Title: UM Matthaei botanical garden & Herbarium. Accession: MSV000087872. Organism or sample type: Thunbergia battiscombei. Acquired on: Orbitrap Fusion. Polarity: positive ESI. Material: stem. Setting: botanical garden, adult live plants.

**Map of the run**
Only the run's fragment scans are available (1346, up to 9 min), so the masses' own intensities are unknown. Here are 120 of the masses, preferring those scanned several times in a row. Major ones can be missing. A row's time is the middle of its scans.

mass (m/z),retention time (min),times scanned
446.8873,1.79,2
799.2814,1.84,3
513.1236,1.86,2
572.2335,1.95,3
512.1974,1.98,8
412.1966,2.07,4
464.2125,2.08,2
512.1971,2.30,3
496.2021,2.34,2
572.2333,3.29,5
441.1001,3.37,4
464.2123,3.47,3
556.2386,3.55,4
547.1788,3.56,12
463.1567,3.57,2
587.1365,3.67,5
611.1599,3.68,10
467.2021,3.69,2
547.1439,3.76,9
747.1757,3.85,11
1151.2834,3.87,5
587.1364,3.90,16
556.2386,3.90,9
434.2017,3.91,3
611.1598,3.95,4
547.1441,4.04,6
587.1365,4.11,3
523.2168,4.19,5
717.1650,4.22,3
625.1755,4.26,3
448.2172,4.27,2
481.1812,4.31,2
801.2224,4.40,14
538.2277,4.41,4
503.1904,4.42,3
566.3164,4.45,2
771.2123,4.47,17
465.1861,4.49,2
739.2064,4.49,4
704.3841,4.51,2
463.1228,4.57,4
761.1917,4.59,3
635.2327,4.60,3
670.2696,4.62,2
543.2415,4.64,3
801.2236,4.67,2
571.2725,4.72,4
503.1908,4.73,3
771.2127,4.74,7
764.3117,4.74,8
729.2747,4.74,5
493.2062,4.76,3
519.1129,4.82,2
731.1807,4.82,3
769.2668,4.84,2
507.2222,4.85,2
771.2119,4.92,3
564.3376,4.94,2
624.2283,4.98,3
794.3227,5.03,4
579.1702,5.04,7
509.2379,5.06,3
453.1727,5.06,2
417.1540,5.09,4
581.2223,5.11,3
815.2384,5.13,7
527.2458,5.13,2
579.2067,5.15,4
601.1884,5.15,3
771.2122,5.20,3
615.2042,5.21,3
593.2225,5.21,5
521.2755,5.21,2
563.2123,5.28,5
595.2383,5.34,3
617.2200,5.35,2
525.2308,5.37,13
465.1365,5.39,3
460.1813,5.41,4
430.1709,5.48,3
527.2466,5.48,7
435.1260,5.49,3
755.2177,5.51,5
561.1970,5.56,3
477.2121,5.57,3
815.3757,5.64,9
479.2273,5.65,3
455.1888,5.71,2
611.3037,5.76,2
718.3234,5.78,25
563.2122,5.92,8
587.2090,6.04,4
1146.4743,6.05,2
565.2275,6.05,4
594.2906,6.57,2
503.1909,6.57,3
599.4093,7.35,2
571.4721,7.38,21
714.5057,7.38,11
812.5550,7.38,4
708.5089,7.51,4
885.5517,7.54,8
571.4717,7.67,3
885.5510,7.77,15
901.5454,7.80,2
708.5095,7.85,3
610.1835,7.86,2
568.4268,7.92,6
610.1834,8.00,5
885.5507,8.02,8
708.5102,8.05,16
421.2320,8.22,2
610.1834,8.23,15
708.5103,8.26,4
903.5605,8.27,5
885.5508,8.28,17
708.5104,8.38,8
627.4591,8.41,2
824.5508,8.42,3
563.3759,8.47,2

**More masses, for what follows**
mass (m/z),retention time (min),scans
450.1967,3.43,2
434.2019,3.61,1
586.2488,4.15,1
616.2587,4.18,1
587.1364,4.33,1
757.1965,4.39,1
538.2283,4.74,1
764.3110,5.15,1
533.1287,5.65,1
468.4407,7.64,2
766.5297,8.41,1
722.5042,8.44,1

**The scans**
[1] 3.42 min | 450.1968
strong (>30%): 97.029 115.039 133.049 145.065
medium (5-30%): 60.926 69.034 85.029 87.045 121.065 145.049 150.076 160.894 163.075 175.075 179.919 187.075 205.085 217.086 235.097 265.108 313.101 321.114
[M+NH4]+ of C19H28O11: osmanthuside H, OCC1(O)COC(OCC2OC(OCCc3ccc(O)cc3)C(O)C(O)C2O)C1O, or an isomer much like it.
Peaks:
69.034 C4H5O+
85.029 C4H5O2+
87.045 C4H7O2+
97.029 C5H5O2+
115.039 C5H7O3+
121.065 C8H9O+
133.049 C5H9O4+
145.049 C6H9O4+
145.065 C10H9O+
150.076 C5H12NO4+
163.075 C10H11O2+
175.075 C11H11O2+
187.075 C12H11O2+
217.086 C13H13O3+
235.097 C13H15O4+

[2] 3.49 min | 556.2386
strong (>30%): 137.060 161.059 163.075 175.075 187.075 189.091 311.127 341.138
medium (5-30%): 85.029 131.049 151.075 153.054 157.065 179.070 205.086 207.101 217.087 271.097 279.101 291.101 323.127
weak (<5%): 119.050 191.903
Level 2: C26H34O12 | [M+NH4]+ | COc1cc(C(O)C2COC(c3ccc(OC4OC(CO)C(O)C(O)C4O)c(OC)c3)C2CO)ccc1O Regioisomers cannot be ruled out by MS2.
Peaks:
137.060 C8H9O2+
153.054 C8H9O3+
157.065 C11H9O+
163.075 C10H11O2+
175.075 C11H11O2+
187.075 C12H11O2+
189.091 C12H13O2+
205.086 C12H13O3+
207.101 C12H15O3+
217.087 C13H13O3+
271.097 C16H15O4+
279.101 C18H15O3+
291.101 C19H15O3+

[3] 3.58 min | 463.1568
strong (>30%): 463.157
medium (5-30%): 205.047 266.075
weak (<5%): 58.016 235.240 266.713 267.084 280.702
[M+Na]+ of C21H28O10; best candidate, uncertain: COc1cc(C(O)C(CO)Oc2c(OC)cc(C(O)C(O)CO)cc2OC)ccc1O.
Peaks:
205.047 C9H10NaO4+
266.075 C11H15NaO6+•
267.084 C11H16NaO6+
463.157 precursor
Possible structures for C21H28O10 [M+Na]+ (probability):
COc1cc(C(O)C(CO)Oc2c(OC)cc(C(O)C(O)CO)cc2OC)ccc1O 0.60
other 0.40

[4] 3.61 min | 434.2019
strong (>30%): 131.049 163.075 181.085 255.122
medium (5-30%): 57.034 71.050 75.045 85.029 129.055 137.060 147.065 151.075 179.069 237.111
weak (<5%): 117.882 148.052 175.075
[M+NH4]+ of C19H28O10; a weak lead is COc1cc(C=CCO)ccc1OC(CO)COC1OC(CO)C(O)C(O)C1O or something close to it.
Peaks:
57.034 C3H5O+
71.050 C4H7O+
75.045 C3H7O2+
85.029 C4H5O2+
129.055 C6H9O3+
131.049 C9H7O+
137.060 C8H9O2+
147.065 C6H11O4+
151.075 C9H11O2+
163.075 C10H11O2+
175.075 C11H11O2+
181.085 C10H13O3+
255.122 C13H19O5+
Possible structures for C19H28O10 [M+NH4]+ (probability):
COc1cc(C=CCO)ccc1OC(CO)COC1OC(CO)C(O)C(O)C1O 0.28
COc1cc(C=CCOC(CO)COC2OC(CO)C(O)C(O)C2O)ccc1O 0.13
other 0.59

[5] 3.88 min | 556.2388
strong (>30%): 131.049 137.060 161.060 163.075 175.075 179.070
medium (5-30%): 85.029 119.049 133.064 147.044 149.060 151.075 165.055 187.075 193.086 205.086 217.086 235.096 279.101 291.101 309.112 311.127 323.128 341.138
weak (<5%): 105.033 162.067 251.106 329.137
[M+NH4]+ of C26H34O12; a weak lead is COc1cc(C(OC2OC(CO)C(O)C(O)C2O)C(CO)Oc2ccc(C=CCO)cc2OC)ccc1O or something close to it.
Peaks:
85.029 C4H5O2+
105.033 C7H5O+
119.049 C8H7O+
131.049 C9H7O+
133.064 C9H9O+
137.060 C8H9O2+
147.044 C9H7O2+
149.060 C9H9O2+
151.075 C9H11O2+
161.060 C10H9O2+
163.075 C10H11O2+
165.055 C9H9O3+
175.075 C11H11O2+
179.070 C10H11O3+
187.075 C12H11O2+
193.086 C11H13O3+
205.086 C12H13O3+
217.086 C13H13O3+
235.096 C13H15O4+
279.101 C18H15O3+

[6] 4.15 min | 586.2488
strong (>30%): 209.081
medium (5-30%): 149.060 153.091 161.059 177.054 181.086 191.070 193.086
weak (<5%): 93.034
[M+NH4]+ of C27H36O13; a weak lead is Citrusin B, COc1cc(C(O)C(CO)Oc2c(OC)cc(C=CCO)cc2OC)ccc1OC1OC(CO)C(O)C(O)C1O or something close to it.
Peaks:
93.034 C6H5O+
149.060 C9H9O2+
153.091 C9H13O2+
161.059 C10H9O2+
177.054 C10H9O3+
181.086 C10H13O3+
191.070 C11H11O3+
193.086 C11H13O3+
209.081 C11H13O4+
Possible structures for C27H36O13 [M+NH4]+ (probability):
Citrusin B, COc1cc(C(O)C(CO)Oc2c(OC)cc(C=CCO)cc2OC)ccc1OC1OC(CO)C(O)C(O)C1O 0.30
Guaiacylglycerol beta-sinapyl ether 7-O-glucoside, COc1cc(C(OC2OC(CO)C(O)C(O)C2O)C(CO)Oc2c(OC)cc(C=CCO)cc2OC)ccc1O 0.11
COc1cc(C(O)C(CO)Oc2c(OC)cc(C=CCOC3OC(CO)C(O)C(O)C3O)cc2OC)ccc1O 0.03
other 0.56

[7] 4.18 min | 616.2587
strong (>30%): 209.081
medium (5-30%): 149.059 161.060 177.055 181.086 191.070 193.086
[M+NH4]+ of C28H38O14; a weak lead is COc1cc(C=CCO)cc(OC)c1OC(CO)C(O)c1cc(OC)c(OC2OC(CO)C(O)C(O)C2O)c(OC)c1 or something close to it. Likely class: Lignan glycosides.
Peaks:
149.059 C9H9O2+
161.060 C10H9O2+
177.055 C10H9O3+
181.086 C10H13O3+
191.070 C11H11O3+
193.086 C11H13O3+
209.081 C11H13O4+
Possible structures for C28H38O14 [M+NH4]+ (probability):
COc1cc(C=CCO)cc(OC)c1OC(CO)C(O)c1cc(OC)c(OC2OC(CO)C(O)C(O)C2O)c(OC)c1 0.11
COc1cc(C(O)C(COC2OC(CO)C(O)C(O)C2O)Oc2c(OC)cc(C=CCO)cc2OC)cc(OC)c1O 0.09
COc1cc(C(O)C(CO)Oc2c(OC)cc(C=CCOC3OC(CO)C(O)C(O)C3O)cc2OC)cc(OC)c1O 0.04
COc1cc(C(O)C(COC2C(O)OC(CO)C(O)C2O)Oc2c(OC)cc(C=CCO)cc2OC)cc(OC)c1O 0.03
other 0.73

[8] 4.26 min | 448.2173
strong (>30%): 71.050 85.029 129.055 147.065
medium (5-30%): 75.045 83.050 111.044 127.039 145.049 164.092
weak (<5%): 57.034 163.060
[M+NH4]+ of C20H30O10; a weak lead is CC1OC(OC2C(O)C(CO)OC(OCCc3ccccc3)C2O)C(O)C(O)C1O or something close to it. Likely class: Organooxygen compounds.
Peaks:
57.034 C3H5O+
71.050 C4H7O+
75.045 C3H7O2+
83.050 C5H7O+
85.029 C4H5O2+
111.044 C6H7O2+
127.039 C6H7O3+
129.055 C6H9O3+
145.049 C6H9O4+
147.065 C6H11O4+
163.060 C6H11O5+
164.092 C6H14NO4+

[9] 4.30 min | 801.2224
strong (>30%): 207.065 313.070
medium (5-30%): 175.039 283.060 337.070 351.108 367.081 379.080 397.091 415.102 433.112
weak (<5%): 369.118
[M+H]+ of C38H40O19; a weak lead is 6'''-O-Sinapoylsaponarin, COc1cc(C=CC(=O)OCC2OC(Oc3cc4oc(-c5ccc(O)cc5)cc(=O)c4c(O)c3C3OC(CO)C(O)C(O)C3O)C(O)C(O)C2O)cc(OC)c1O or something close to it.
Peaks:
175.039 C10H7O3+
207.065 C11H11O4+
283.060 C16H11O5+
351.108 C17H19O8+
367.081 C20H15O7+
369.118 C17H21O9+
397.091 C21H17O8+
415.102 C21H19O9+
Possible structures for C38H40O19 [M+H]+ (probability):
6'''-O-Sinapoylsaponarin, COc1cc(C=CC(=O)OCC2OC(Oc3cc4oc(-c5ccc(O)cc5)cc(=O)c4c(O)c3C3OC(CO)C(O)C(O)C3O)C(O)C(O)C2O)cc(OC)c1O 0.21
2''-O-(6-sinapoylglucosyl)isovitexin, COc1cc(C=CC(=O)OCC2OC(OC3C(c4c(O)cc5oc(-c6ccc(O)cc6)cc(=O)c5c4O)OC(CO)C(O)C3O)C(O)C(O)C2O)cc(OC)c1O 0.05
other 0.74

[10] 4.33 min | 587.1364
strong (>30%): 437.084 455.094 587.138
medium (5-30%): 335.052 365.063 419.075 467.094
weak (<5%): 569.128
Level 3: C26H28O14 | [M+Na]+ | Isovitexin 2''-O-arabinoside or isomer | O=c1cc(-c2ccc(O)cc2)oc2cc(O)c(C3OC(CO)C(O)C(O)C3OC3OCC(O)C(O)C3O)c(O)c12.
Peaks:
365.063 C18H14NaO7+
419.075 C21H16NaO8+
437.084 C21H18NaO9+
455.094 C21H20NaO10+
569.128 C26H26NaO13+ loss of H2O
587.138 precursor

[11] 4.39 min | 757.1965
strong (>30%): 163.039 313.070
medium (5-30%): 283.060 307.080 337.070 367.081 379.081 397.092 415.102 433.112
[M+H]+ of C36H36O18; a weak lead is O=C(C=Cc1ccc(O)c(O)c1)OCC1OC(OC2C(c3c(O)cc4oc(-c5ccc(O)cc5)cc(=O)c4c3O)OC(CO)C(O)C2O)C(O)C(O)C1O or something close to it. Likely class: Flavonoids.
Peaks:
163.039 C9H7O3+
283.060 C16H11O5+
313.070 C17H13O6+
367.081 C20H15O7+
379.081 C21H15O7+
397.092 C21H17O8+
415.102 C21H19O9+
433.112 C21H21O10+
Possible structures for C36H36O18 [M+H]+ (probability):
O=C(C=Cc1ccc(O)c(O)c1)OCC1OC(OC2C(c3c(O)cc4oc(-c5ccc(O)cc5)cc(=O)c4c3O)OC(CO)C(O)C2O)C(O)C(O)C1O 0.23
Isovitexin 7-O-(6'''-caffeoyl)-glucopyranoside, O=C(C=Cc1ccc(O)c(O)c1)OCC1OC(Oc2cc3oc(-c4ccc(O)cc4)cc(=O)c3c(O)c2C2OC(CO)C(O)C(O)C2O)C(O)C(O)C1O 0.08
other 0.69

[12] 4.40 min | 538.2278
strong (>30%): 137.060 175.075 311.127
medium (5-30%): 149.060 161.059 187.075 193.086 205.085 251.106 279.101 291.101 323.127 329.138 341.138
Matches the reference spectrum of Dehydrodiconiferyl alcohol 4-O-beta-D-glucopyranoside. Formula C26H32O11, ion [M+NH4]+, structure COc1cc(C2Oc3c(OC)cc(C=CCO)cc3C2CO)ccc1OC1OC(CO)C(O)C(O)C1O. No standard was run, so an isomer is possible.
Peaks:
137.060 C8H9O2+
149.060 C9H9O2+
161.059 C10H9O2+
175.075 C11H11O2+
187.075 C12H11O2+
193.086 C11H13O3+
205.085 C12H13O3+
251.106 C17H15O2+
279.101 C18H15O3+
291.101 C19H15O3+
311.127 C19H19O4+
329.138 C19H21O5+
341.138 C20H21O5+

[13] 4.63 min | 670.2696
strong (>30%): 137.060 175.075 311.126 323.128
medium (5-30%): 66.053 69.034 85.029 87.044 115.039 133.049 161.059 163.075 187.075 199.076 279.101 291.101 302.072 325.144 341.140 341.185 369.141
[M+NH4]+ of C31H40O15; a weak lead is COc1cc(C2Oc3c(OC)cc(C=CCOC4OC(CO)C(O)C(O)C4OC4OCC(O)(CO)C4O)cc3C2CO)ccc1O or something close to it.
Peaks:
69.034 C4H5O+
85.029 C4H5O2+
87.044 C4H7O2+
115.039 C5H7O3+
133.049 C5H9O4+
137.060 C8H9O2+
161.059 C10H9O2+
163.075 C10H11O2+
175.075 C11H11O2+
187.075 C12H11O2+
199.076 C13H11O2+
279.101 C18H15O3+
291.101 C19H15O3+
302.072 C8H16NO11+
323.128 C20H19O4+
325.144 C20H21O4+

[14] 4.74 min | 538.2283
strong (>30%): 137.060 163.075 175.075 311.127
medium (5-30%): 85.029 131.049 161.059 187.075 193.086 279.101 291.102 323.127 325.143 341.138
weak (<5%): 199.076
[M+NH4]+ of C26H32O11; a weak lead is COc1cc(C2Oc3c(OC)cc(C=CCO)cc3C2COC2OC(CO)C(O)C(O)C2O)ccc1O or something close to it.
Peaks:
85.029 C4H5O2+
131.049 C9H7O+
137.060 C8H9O2+
161.059 C10H9O2+
163.075 C10H11O2+
175.075 C11H11O2+
187.075 C12H11O2+
193.086 C11H13O3+
199.076 C13H11O2+
279.101 C18H15O3+
291.102 C19H15O3+
311.127 C19H19O4+
325.143 C20H21O4+

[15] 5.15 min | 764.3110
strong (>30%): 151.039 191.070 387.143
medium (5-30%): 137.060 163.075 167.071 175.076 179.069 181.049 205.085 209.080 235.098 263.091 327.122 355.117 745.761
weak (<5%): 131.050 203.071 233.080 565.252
[M+NH4]+ of C37H46O16; a weak lead is COc1cc(C2OC(c3cc(OC)c(OC(CO)C(O)c4ccc(OC5OC(CO)C(O)C(O)C5O)c(OC)c4)c(OC)c3)C3COCC23)ccc1O or something close to it.
Peaks:
131.050 C9H7O+
137.060 C8H9O2+
151.039 C8H7O3+
163.075 C10H11O2+
167.071 C9H11O3+
175.076 C11H11O2+
181.049 C9H9O4+
191.070 C11H11O3+
203.071 C12H11O3+
263.091 C14H15O5+
355.117 C20H19O6+
387.143 C21H23O7+

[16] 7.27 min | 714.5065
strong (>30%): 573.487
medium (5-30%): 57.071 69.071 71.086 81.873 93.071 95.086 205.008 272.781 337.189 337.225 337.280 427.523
Lipid: PE 34:3 (C39H72NO8P, [M+H]+).
Peaks:
57.071 C4H9+
69.071 C5H9+
71.086 C5H11+
95.086 C7H11+
337.189 C18H27NO5+•
337.225 C19H31NO4+•
573.487 C37H65O4+

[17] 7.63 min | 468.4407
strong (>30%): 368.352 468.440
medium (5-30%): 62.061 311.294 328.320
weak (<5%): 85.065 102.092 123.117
Likely CCCCCCCCCCCCCCCCCC(=O)OCCN1C(C)(C)CC(O)CC1(C)C or a close isomer (C29H57NO3, [M+H]+). Likely class: Fatty Acyls.
Peaks:
62.061 C2H8NO+
85.065 C5H9O+
102.092 C5H12NO+
123.117 C9H15+
311.294 C20H39O2+
328.320 C20H42NO2+
368.352 C23H46NO2+
468.440 precursor

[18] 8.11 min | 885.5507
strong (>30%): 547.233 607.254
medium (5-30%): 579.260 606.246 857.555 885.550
[M+H]+ of C55H72N4O6; a weak lead is Pheophytin-b, C=Cc1c(C)c2cc3nc(c4c5[nH]c(cc6nc(cc1[nH]2)C(C=O)=C6CC)c(C)c5C(=O)C4C(=O)OC)C(CCC(=O)OCC=C(C)CCCC(C)CCCC(C)CCCC(C)C)C3C or something close to it. Likely class: Tetrapyrroles and derivatives.
Peaks:
547.233 C33H31N4O4+
579.260 C34H35N4O5+
607.254 C35H35N4O6+
885.550 precursor

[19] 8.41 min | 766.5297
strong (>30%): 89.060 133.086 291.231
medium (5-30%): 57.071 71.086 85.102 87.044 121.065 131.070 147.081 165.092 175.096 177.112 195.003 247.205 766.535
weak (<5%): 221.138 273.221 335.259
[M+NH4]+ of C39H72O13; a weak lead is CCCCCCCCCc1ccc(OCCOCCOCCOCCOCCOCCOCCOCCOCCOCCOCCOCCO)cc1 or something close to it.
Peaks:
57.071 C4H9+
71.086 C5H11+
85.102 C6H13+
87.044 C4H7O2+
89.060 C4H9O2+
121.065 C8H9O+
131.070 C6H11O3+
133.086 C6H13O3+
147.081 C10H11O+
165.092 C10H13O2+
175.096 C8H15O4+
177.112 C8H17O4+
221.138 C10H21O5+
247.205 C17H27O+
273.221 C19H29O+
335.259 C21H35O3+
766.535 precursor
Possible structures for C39H72O13 [M+NH4]+ (probability):
CCCCCCCCCc1ccc(OCCOCCOCCOCCOCCOCCOCCOCCOCCOCCOCCOCCO)cc1 0.33
CCCCCCC(C)(C)c1ccc(OCCOCCOCCOCCOCCOCCOCCOCCOCCOCCOCCOCCO)cc1 0.04
other 0.63

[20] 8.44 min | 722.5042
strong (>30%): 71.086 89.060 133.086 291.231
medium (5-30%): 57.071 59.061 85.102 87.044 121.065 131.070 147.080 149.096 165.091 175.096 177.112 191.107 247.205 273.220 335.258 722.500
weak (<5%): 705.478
[M+NH4]+ of C37H68O12; a weak lead is CCCCCCCCCc1ccc(OCCOCCOCCOCCOCCOCCOCCOCCOCCOCCOCCO)cc1 or something close to it.
Peaks:
57.071 C4H9+
71.086 C5H11+
85.102 C6H13+
87.044 C4H7O2+
89.060 C4H9O2+
121.065 C8H9O+
131.070 C6H11O3+
133.086 C6H13O3+
147.080 C10H11O+
149.096 C10H13O+
165.091 C10H13O2+
175.096 C8H15O4+
177.112 C8H17O4+
191.107 C12H15O2+
247.205 C17H27O+
335.258 C21H35O3+
705.478 C37H69O12+ loss of NH3
722.500 precursor
Possible structures for C37H68O12 [M+NH4]+ (probability):
CCCCCCCCCc1ccc(OCCOCCOCCOCCOCCOCCOCCOCCOCCOCCOCCO)cc1 0.37
CCCCCCC(C)(C)c1ccc(OCCOCCOCCOCCOCCOCCOCCOCCOCCOCCOCCO)cc1 0.11
CCC(C)CCC(CC)c1ccc(OCCOCCOCCOCCOCCOCCOCCOCCOCCOCCOCCO)cc1 0.06
other 0.46

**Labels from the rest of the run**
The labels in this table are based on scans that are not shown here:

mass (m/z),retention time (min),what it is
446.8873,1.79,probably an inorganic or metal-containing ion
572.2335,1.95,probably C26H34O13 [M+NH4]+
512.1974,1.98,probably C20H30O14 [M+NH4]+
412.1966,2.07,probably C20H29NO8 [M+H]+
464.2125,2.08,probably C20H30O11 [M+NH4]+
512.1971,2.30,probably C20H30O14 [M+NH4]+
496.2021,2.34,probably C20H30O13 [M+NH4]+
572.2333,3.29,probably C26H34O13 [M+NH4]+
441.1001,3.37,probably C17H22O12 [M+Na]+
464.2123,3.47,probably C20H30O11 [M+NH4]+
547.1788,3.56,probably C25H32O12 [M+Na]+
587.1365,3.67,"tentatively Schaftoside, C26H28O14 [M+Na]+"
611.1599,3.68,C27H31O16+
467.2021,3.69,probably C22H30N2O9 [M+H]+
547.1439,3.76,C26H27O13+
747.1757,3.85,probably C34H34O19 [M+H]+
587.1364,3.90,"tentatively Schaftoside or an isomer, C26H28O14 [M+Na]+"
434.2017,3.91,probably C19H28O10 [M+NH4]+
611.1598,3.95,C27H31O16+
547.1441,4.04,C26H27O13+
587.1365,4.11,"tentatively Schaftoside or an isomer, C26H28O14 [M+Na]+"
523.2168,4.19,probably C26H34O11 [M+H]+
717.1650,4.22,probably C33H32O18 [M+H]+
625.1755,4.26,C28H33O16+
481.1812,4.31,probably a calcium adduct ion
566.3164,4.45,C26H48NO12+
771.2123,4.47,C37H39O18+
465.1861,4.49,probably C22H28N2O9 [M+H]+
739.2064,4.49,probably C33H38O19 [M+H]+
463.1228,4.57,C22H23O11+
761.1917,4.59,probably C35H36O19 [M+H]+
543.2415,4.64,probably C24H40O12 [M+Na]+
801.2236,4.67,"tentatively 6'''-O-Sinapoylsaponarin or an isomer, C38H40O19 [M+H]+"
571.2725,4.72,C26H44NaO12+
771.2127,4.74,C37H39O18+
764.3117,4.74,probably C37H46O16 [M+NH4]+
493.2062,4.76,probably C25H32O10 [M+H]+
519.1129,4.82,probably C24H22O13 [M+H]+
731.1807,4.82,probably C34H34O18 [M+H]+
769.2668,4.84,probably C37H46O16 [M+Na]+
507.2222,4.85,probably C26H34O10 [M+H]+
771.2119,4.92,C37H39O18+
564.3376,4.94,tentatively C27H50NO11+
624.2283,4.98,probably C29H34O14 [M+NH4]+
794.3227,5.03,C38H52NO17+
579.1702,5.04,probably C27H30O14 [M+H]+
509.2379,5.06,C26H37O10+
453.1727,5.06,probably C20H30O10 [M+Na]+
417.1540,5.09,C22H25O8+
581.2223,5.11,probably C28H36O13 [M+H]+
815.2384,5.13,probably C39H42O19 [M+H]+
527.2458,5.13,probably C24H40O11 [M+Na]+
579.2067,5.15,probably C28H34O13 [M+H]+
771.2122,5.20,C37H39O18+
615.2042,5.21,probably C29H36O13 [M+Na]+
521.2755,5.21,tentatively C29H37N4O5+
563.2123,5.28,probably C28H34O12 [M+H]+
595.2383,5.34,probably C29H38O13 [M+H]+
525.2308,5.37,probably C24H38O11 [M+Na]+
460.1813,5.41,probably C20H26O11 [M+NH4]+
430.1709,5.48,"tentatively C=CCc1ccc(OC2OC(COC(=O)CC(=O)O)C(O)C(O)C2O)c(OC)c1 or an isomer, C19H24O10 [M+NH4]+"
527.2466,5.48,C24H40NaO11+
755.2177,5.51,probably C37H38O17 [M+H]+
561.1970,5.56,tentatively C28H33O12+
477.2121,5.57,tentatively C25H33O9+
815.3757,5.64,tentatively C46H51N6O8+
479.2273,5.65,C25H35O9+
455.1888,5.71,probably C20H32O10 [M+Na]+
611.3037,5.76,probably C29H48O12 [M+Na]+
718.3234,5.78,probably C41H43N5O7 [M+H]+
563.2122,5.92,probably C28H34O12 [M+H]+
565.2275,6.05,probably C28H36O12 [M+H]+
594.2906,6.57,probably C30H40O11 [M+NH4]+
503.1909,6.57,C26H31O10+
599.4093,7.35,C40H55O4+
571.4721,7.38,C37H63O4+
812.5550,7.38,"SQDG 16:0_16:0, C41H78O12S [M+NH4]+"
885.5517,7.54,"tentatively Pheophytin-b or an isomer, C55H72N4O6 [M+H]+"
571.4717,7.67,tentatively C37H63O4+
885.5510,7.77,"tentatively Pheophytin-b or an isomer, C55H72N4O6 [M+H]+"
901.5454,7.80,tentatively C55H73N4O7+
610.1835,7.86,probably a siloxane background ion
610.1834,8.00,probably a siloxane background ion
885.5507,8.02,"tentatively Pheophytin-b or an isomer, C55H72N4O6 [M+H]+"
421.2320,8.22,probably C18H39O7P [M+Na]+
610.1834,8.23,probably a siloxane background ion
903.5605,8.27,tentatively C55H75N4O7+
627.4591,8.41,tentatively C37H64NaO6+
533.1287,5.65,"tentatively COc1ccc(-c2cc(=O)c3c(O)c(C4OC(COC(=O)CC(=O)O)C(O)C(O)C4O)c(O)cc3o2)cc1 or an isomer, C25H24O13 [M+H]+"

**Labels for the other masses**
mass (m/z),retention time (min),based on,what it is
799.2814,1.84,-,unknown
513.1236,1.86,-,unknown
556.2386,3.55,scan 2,"putatively COc1cc(C(O)C2COC(c3ccc(OC4OC(CO)C(O)C(O)C4O)c(OC)c3)C2CO)ccc1O or an isomer, C26H34O12 [M+NH4]+"
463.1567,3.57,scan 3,"tentatively COc1cc(C(O)C(CO)Oc2c(OC)cc(C(O)C(O)CO)cc2OC)ccc1O, C21H28O10 [M+Na]+"
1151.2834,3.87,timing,probably [2M+Na]+ of the molecule that gives 587.1364 (tentatively Schaftoside or an isomer)
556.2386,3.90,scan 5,"tentatively COc1cc(C(OC2OC(CO)C(O)C(O)C2O)C(CO)Oc2ccc(C=CCO)cc2OC)ccc1O or an isomer, C26H34O12 [M+NH4]+"
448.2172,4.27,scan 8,"tentatively CC1OC(OC2C(O)C(CO)OC(OCCc3ccccc3)C2O)C(O)C(O)C1O or an isomer, C20H30O10 [M+NH4]+"
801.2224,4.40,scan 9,"tentatively 6'''-O-Sinapoylsaponarin or an isomer, C38H40O19 [M+H]+"
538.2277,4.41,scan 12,"putatively Dehydrodiconiferyl alcohol 4-O-beta-D-glucopyranoside or an isomer, C26H32O11 [M+NH4]+"
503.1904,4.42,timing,probably [M+H-H2O]+ of the molecule that gives 538.2277 (C26H32O11)
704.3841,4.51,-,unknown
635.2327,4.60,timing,probably [M+H-H2O]+ of the molecule that gives 670.2696 (C31H40O15)
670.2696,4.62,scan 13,"tentatively COc1cc(C2Oc3c(OC)cc(C=CCOC4OC(CO)C(O)C(O)C4OC4OCC(O)(CO)C4O)cc3C2CO)ccc1O or an isomer, C31H40O15 [M+NH4]+"
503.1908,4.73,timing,probably [M+H-H2O]+ of the molecule that gives 538.2283 (C26H32O11)
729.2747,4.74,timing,probably [M+H-H2O]+ of the molecule that gives 764.3117 (C37H46O16)
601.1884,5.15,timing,probably [M+Na]+ of the molecule that gives 579.2067 (C28H34O13)
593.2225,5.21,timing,probably [M+H]+ of the molecule that gives 615.2042 (C29H36O13)
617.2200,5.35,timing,probably [M+Na]+ of the molecule that gives 595.2383 (C29H38O13)
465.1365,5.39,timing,probably [M+Na]+ of the molecule that gives 460.1813 (C20H26O11)
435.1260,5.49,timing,probably [M+Na]+ of the molecule that gives 430.1709 (C19H24O10)
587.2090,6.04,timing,probably [M+Na]+ of the molecule that gives 565.2275 (C28H36O12)
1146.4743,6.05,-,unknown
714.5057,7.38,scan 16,"PE 34:3, C39H72NO8P [M+H]+"
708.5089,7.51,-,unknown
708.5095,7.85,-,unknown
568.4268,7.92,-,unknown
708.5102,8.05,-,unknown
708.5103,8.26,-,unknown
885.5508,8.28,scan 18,"tentatively Pheophytin-b or an isomer, C55H72N4O6 [M+H]+"
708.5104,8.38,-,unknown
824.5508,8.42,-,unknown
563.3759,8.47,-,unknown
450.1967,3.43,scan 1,"osmanthuside H or an isomer, C19H28O11 [M+NH4]+"
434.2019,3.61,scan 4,"tentatively COc1cc(C=CCO)ccc1OC(CO)COC1OC(CO)C(O)C(O)C1O or an isomer, C19H28O10 [M+NH4]+"
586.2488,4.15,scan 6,"tentatively Citrusin B or an isomer, C27H36O13 [M+NH4]+"
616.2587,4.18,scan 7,"tentatively COc1cc(C=CCO)cc(OC)c1OC(CO)C(O)c1cc(OC)c(OC2OC(CO)C(O)C(O)C2O)c(OC)c1 or an isomer, C28H38O14 [M+NH4]+"
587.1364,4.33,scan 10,"tentatively Isovitexin 2''-O-arabinoside or an isomer, C26H28O14 [M+Na]+"
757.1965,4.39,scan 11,"tentatively O=C(C=Cc1ccc(O)c(O)c1)OCC1OC(OC2C(c3c(O)cc4oc(-c5ccc(O)cc5)cc(=O)c4c3O)OC(CO)C(O)C2O)C(O)C(O)C1O or an isomer, C36H36O18 [M+H]+"
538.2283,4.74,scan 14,"tentatively COc1cc(C2Oc3c(OC)cc(C=CCO)cc3C2COC2OC(CO)C(O)C(O)C2O)ccc1O or an isomer, C26H32O11 [M+NH4]+"
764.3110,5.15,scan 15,"tentatively COc1cc(C2OC(c3cc(OC)c(OC(CO)C(O)c4ccc(OC5OC(CO)C(O)C(O)C5O)c(OC)c4)c(OC)c3)C3COCC23)ccc1O or an isomer, C37H46O16 [M+NH4]+"
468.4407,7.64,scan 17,"likely CCCCCCCCCCCCCCCCCC(=O)OCCN1C(C)(C)CC(O)CC1(C)C or an isomer, C29H57NO3 [M+H]+, usually a lab contaminant"
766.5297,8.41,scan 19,"tentatively CCCCCCCCCc1ccc(OCCOCCOCCOCCOCCOCCOCCOCCOCCOCCOCCOCCO)cc1 or an isomer, C39H72O13 [M+NH4]+, usually a lab contaminant"
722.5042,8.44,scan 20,"tentatively CCCCCCCCCc1ccc(OCCOCCOCCOCCOCCOCCOCCOCCOCCOCCOCCO)cc1 or an isomer, C37H68O12 [M+NH4]+, usually a lab contaminant"

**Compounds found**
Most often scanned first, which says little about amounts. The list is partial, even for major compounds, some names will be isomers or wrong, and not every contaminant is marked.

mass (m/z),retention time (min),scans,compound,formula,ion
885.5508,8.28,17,tentatively Pheophytin-b or an isomer,C55H72N4O6,[M+H]+
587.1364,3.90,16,tentatively Schaftoside or an isomer,C26H28O14,[M+Na]+
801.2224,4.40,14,tentatively 6'''-O-Sinapoylsaponarin or an isomer,C38H40O19,[M+H]+
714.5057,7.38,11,PE 34:3,C39H72NO8P,[M+H]+
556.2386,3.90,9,tentatively COc1cc(C(OC2OC(CO)C(O)C(O)C2O)C(CO)Oc2ccc(C=CCO)cc2OC)ccc1O or an isomer,C26H34O12,[M+NH4]+
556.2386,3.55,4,putatively COc1cc(C(O)C2COC(c3ccc(OC4OC(CO)C(O)C(O)C4O)c(OC)c3)C2CO)ccc1O or an isomer,C26H34O12,[M+NH4]+
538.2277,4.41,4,putatively Dehydrodiconiferyl alcohol 4-O-beta-D-glucopyranoside or an isomer,C26H32O11,[M+NH4]+
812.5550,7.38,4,SQDG 16:0_16:0,C41H78O12S,[M+NH4]+
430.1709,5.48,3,tentatively C=CCc1ccc(OC2OC(COC(=O)CC(=O)O)C(O)C(O)C2O)c(OC)c1 or an isomer,C19H24O10,[M+NH4]+
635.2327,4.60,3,tentatively COc1cc(C2Oc3c(OC)cc(C=CCOC4OC(CO)C(O)C(O)C4OC4OCC(O)(CO)C4O)cc3C2CO)ccc1O or an isomer,C31H40O15,probably [M+H-H2O]+
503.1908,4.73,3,tentatively COc1cc(C2Oc3c(OC)cc(C=CCO)cc3C2COC2OC(CO)C(O)C(O)C2O)ccc1O or an isomer,C26H32O11,probably [M+H-H2O]+
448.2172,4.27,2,tentatively CC1OC(OC2C(O)C(CO)OC(OCCc3ccccc3)C2O)C(O)C(O)C1O or an isomer,C20H30O10,[M+NH4]+
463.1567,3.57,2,tentatively COc1cc(C(O)C(CO)Oc2c(OC)cc(C(O)C(O)CO)cc2OC)ccc1O,C21H28O10,[M+Na]+
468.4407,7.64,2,"likely CCCCCCCCCCCCCCCCCC(=O)OCCN1C(C)(C)CC(O)CC1(C)C or an isomer, usually a lab contaminant",C29H57NO3,[M+H]+
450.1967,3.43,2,osmanthuside H or an isomer,C19H28O11,[M+NH4]+
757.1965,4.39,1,tentatively O=C(C=Cc1ccc(O)c(O)c1)OCC1OC(OC2C(c3c(O)cc4oc(-c5ccc(O)cc5)cc(=O)c4c3O)OC(CO)C(O)C2O)C(O)C(O)C1O or an isomer,C36H36O18,[M+H]+
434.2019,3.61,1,tentatively COc1cc(C=CCO)ccc1OC(CO)COC1OC(CO)C(O)C(O)C1O or an isomer,C19H28O10,[M+NH4]+
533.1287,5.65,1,tentatively COc1ccc(-c2cc(=O)c3c(O)c(C4OC(COC(=O)CC(=O)O)C(O)C(O)C4O)c(O)cc3o2)cc1 or an isomer,C25H24O13,[M+H]+
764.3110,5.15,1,tentatively COc1cc(C2OC(c3cc(OC)c(OC(CO)C(O)c4ccc(OC5OC(CO)C(O)C(O)C5O)c(OC)c4)c(OC)c3)C3COCC23)ccc1O or an isomer,C37H46O16,[M+NH4]+
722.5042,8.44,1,"tentatively CCCCCCCCCc1ccc(OCCOCCOCCOCCOCCOCCOCCOCCOCCOCCOCCO)cc1 or an isomer, usually a lab contaminant",C37H68O12,[M+NH4]+
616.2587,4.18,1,tentatively COc1cc(C=CCO)cc(OC)c1OC(CO)C(O)c1cc(OC)c(OC2OC(CO)C(O)C(O)C2O)c(OC)c1 or an isomer,C28H38O14,[M+NH4]+
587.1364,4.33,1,tentatively Isovitexin 2''-O-arabinoside or an isomer,C26H28O14,[M+Na]+
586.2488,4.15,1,tentatively Citrusin B or an isomer,C27H36O13,[M+NH4]+
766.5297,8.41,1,"tentatively CCCCCCCCCc1ccc(OCCOCCOCCOCCOCCOCCOCCOCCOCCOCCOCCOCCO)cc1 or an isomer, usually a lab contaminant",C39H72O13,[M+NH4]+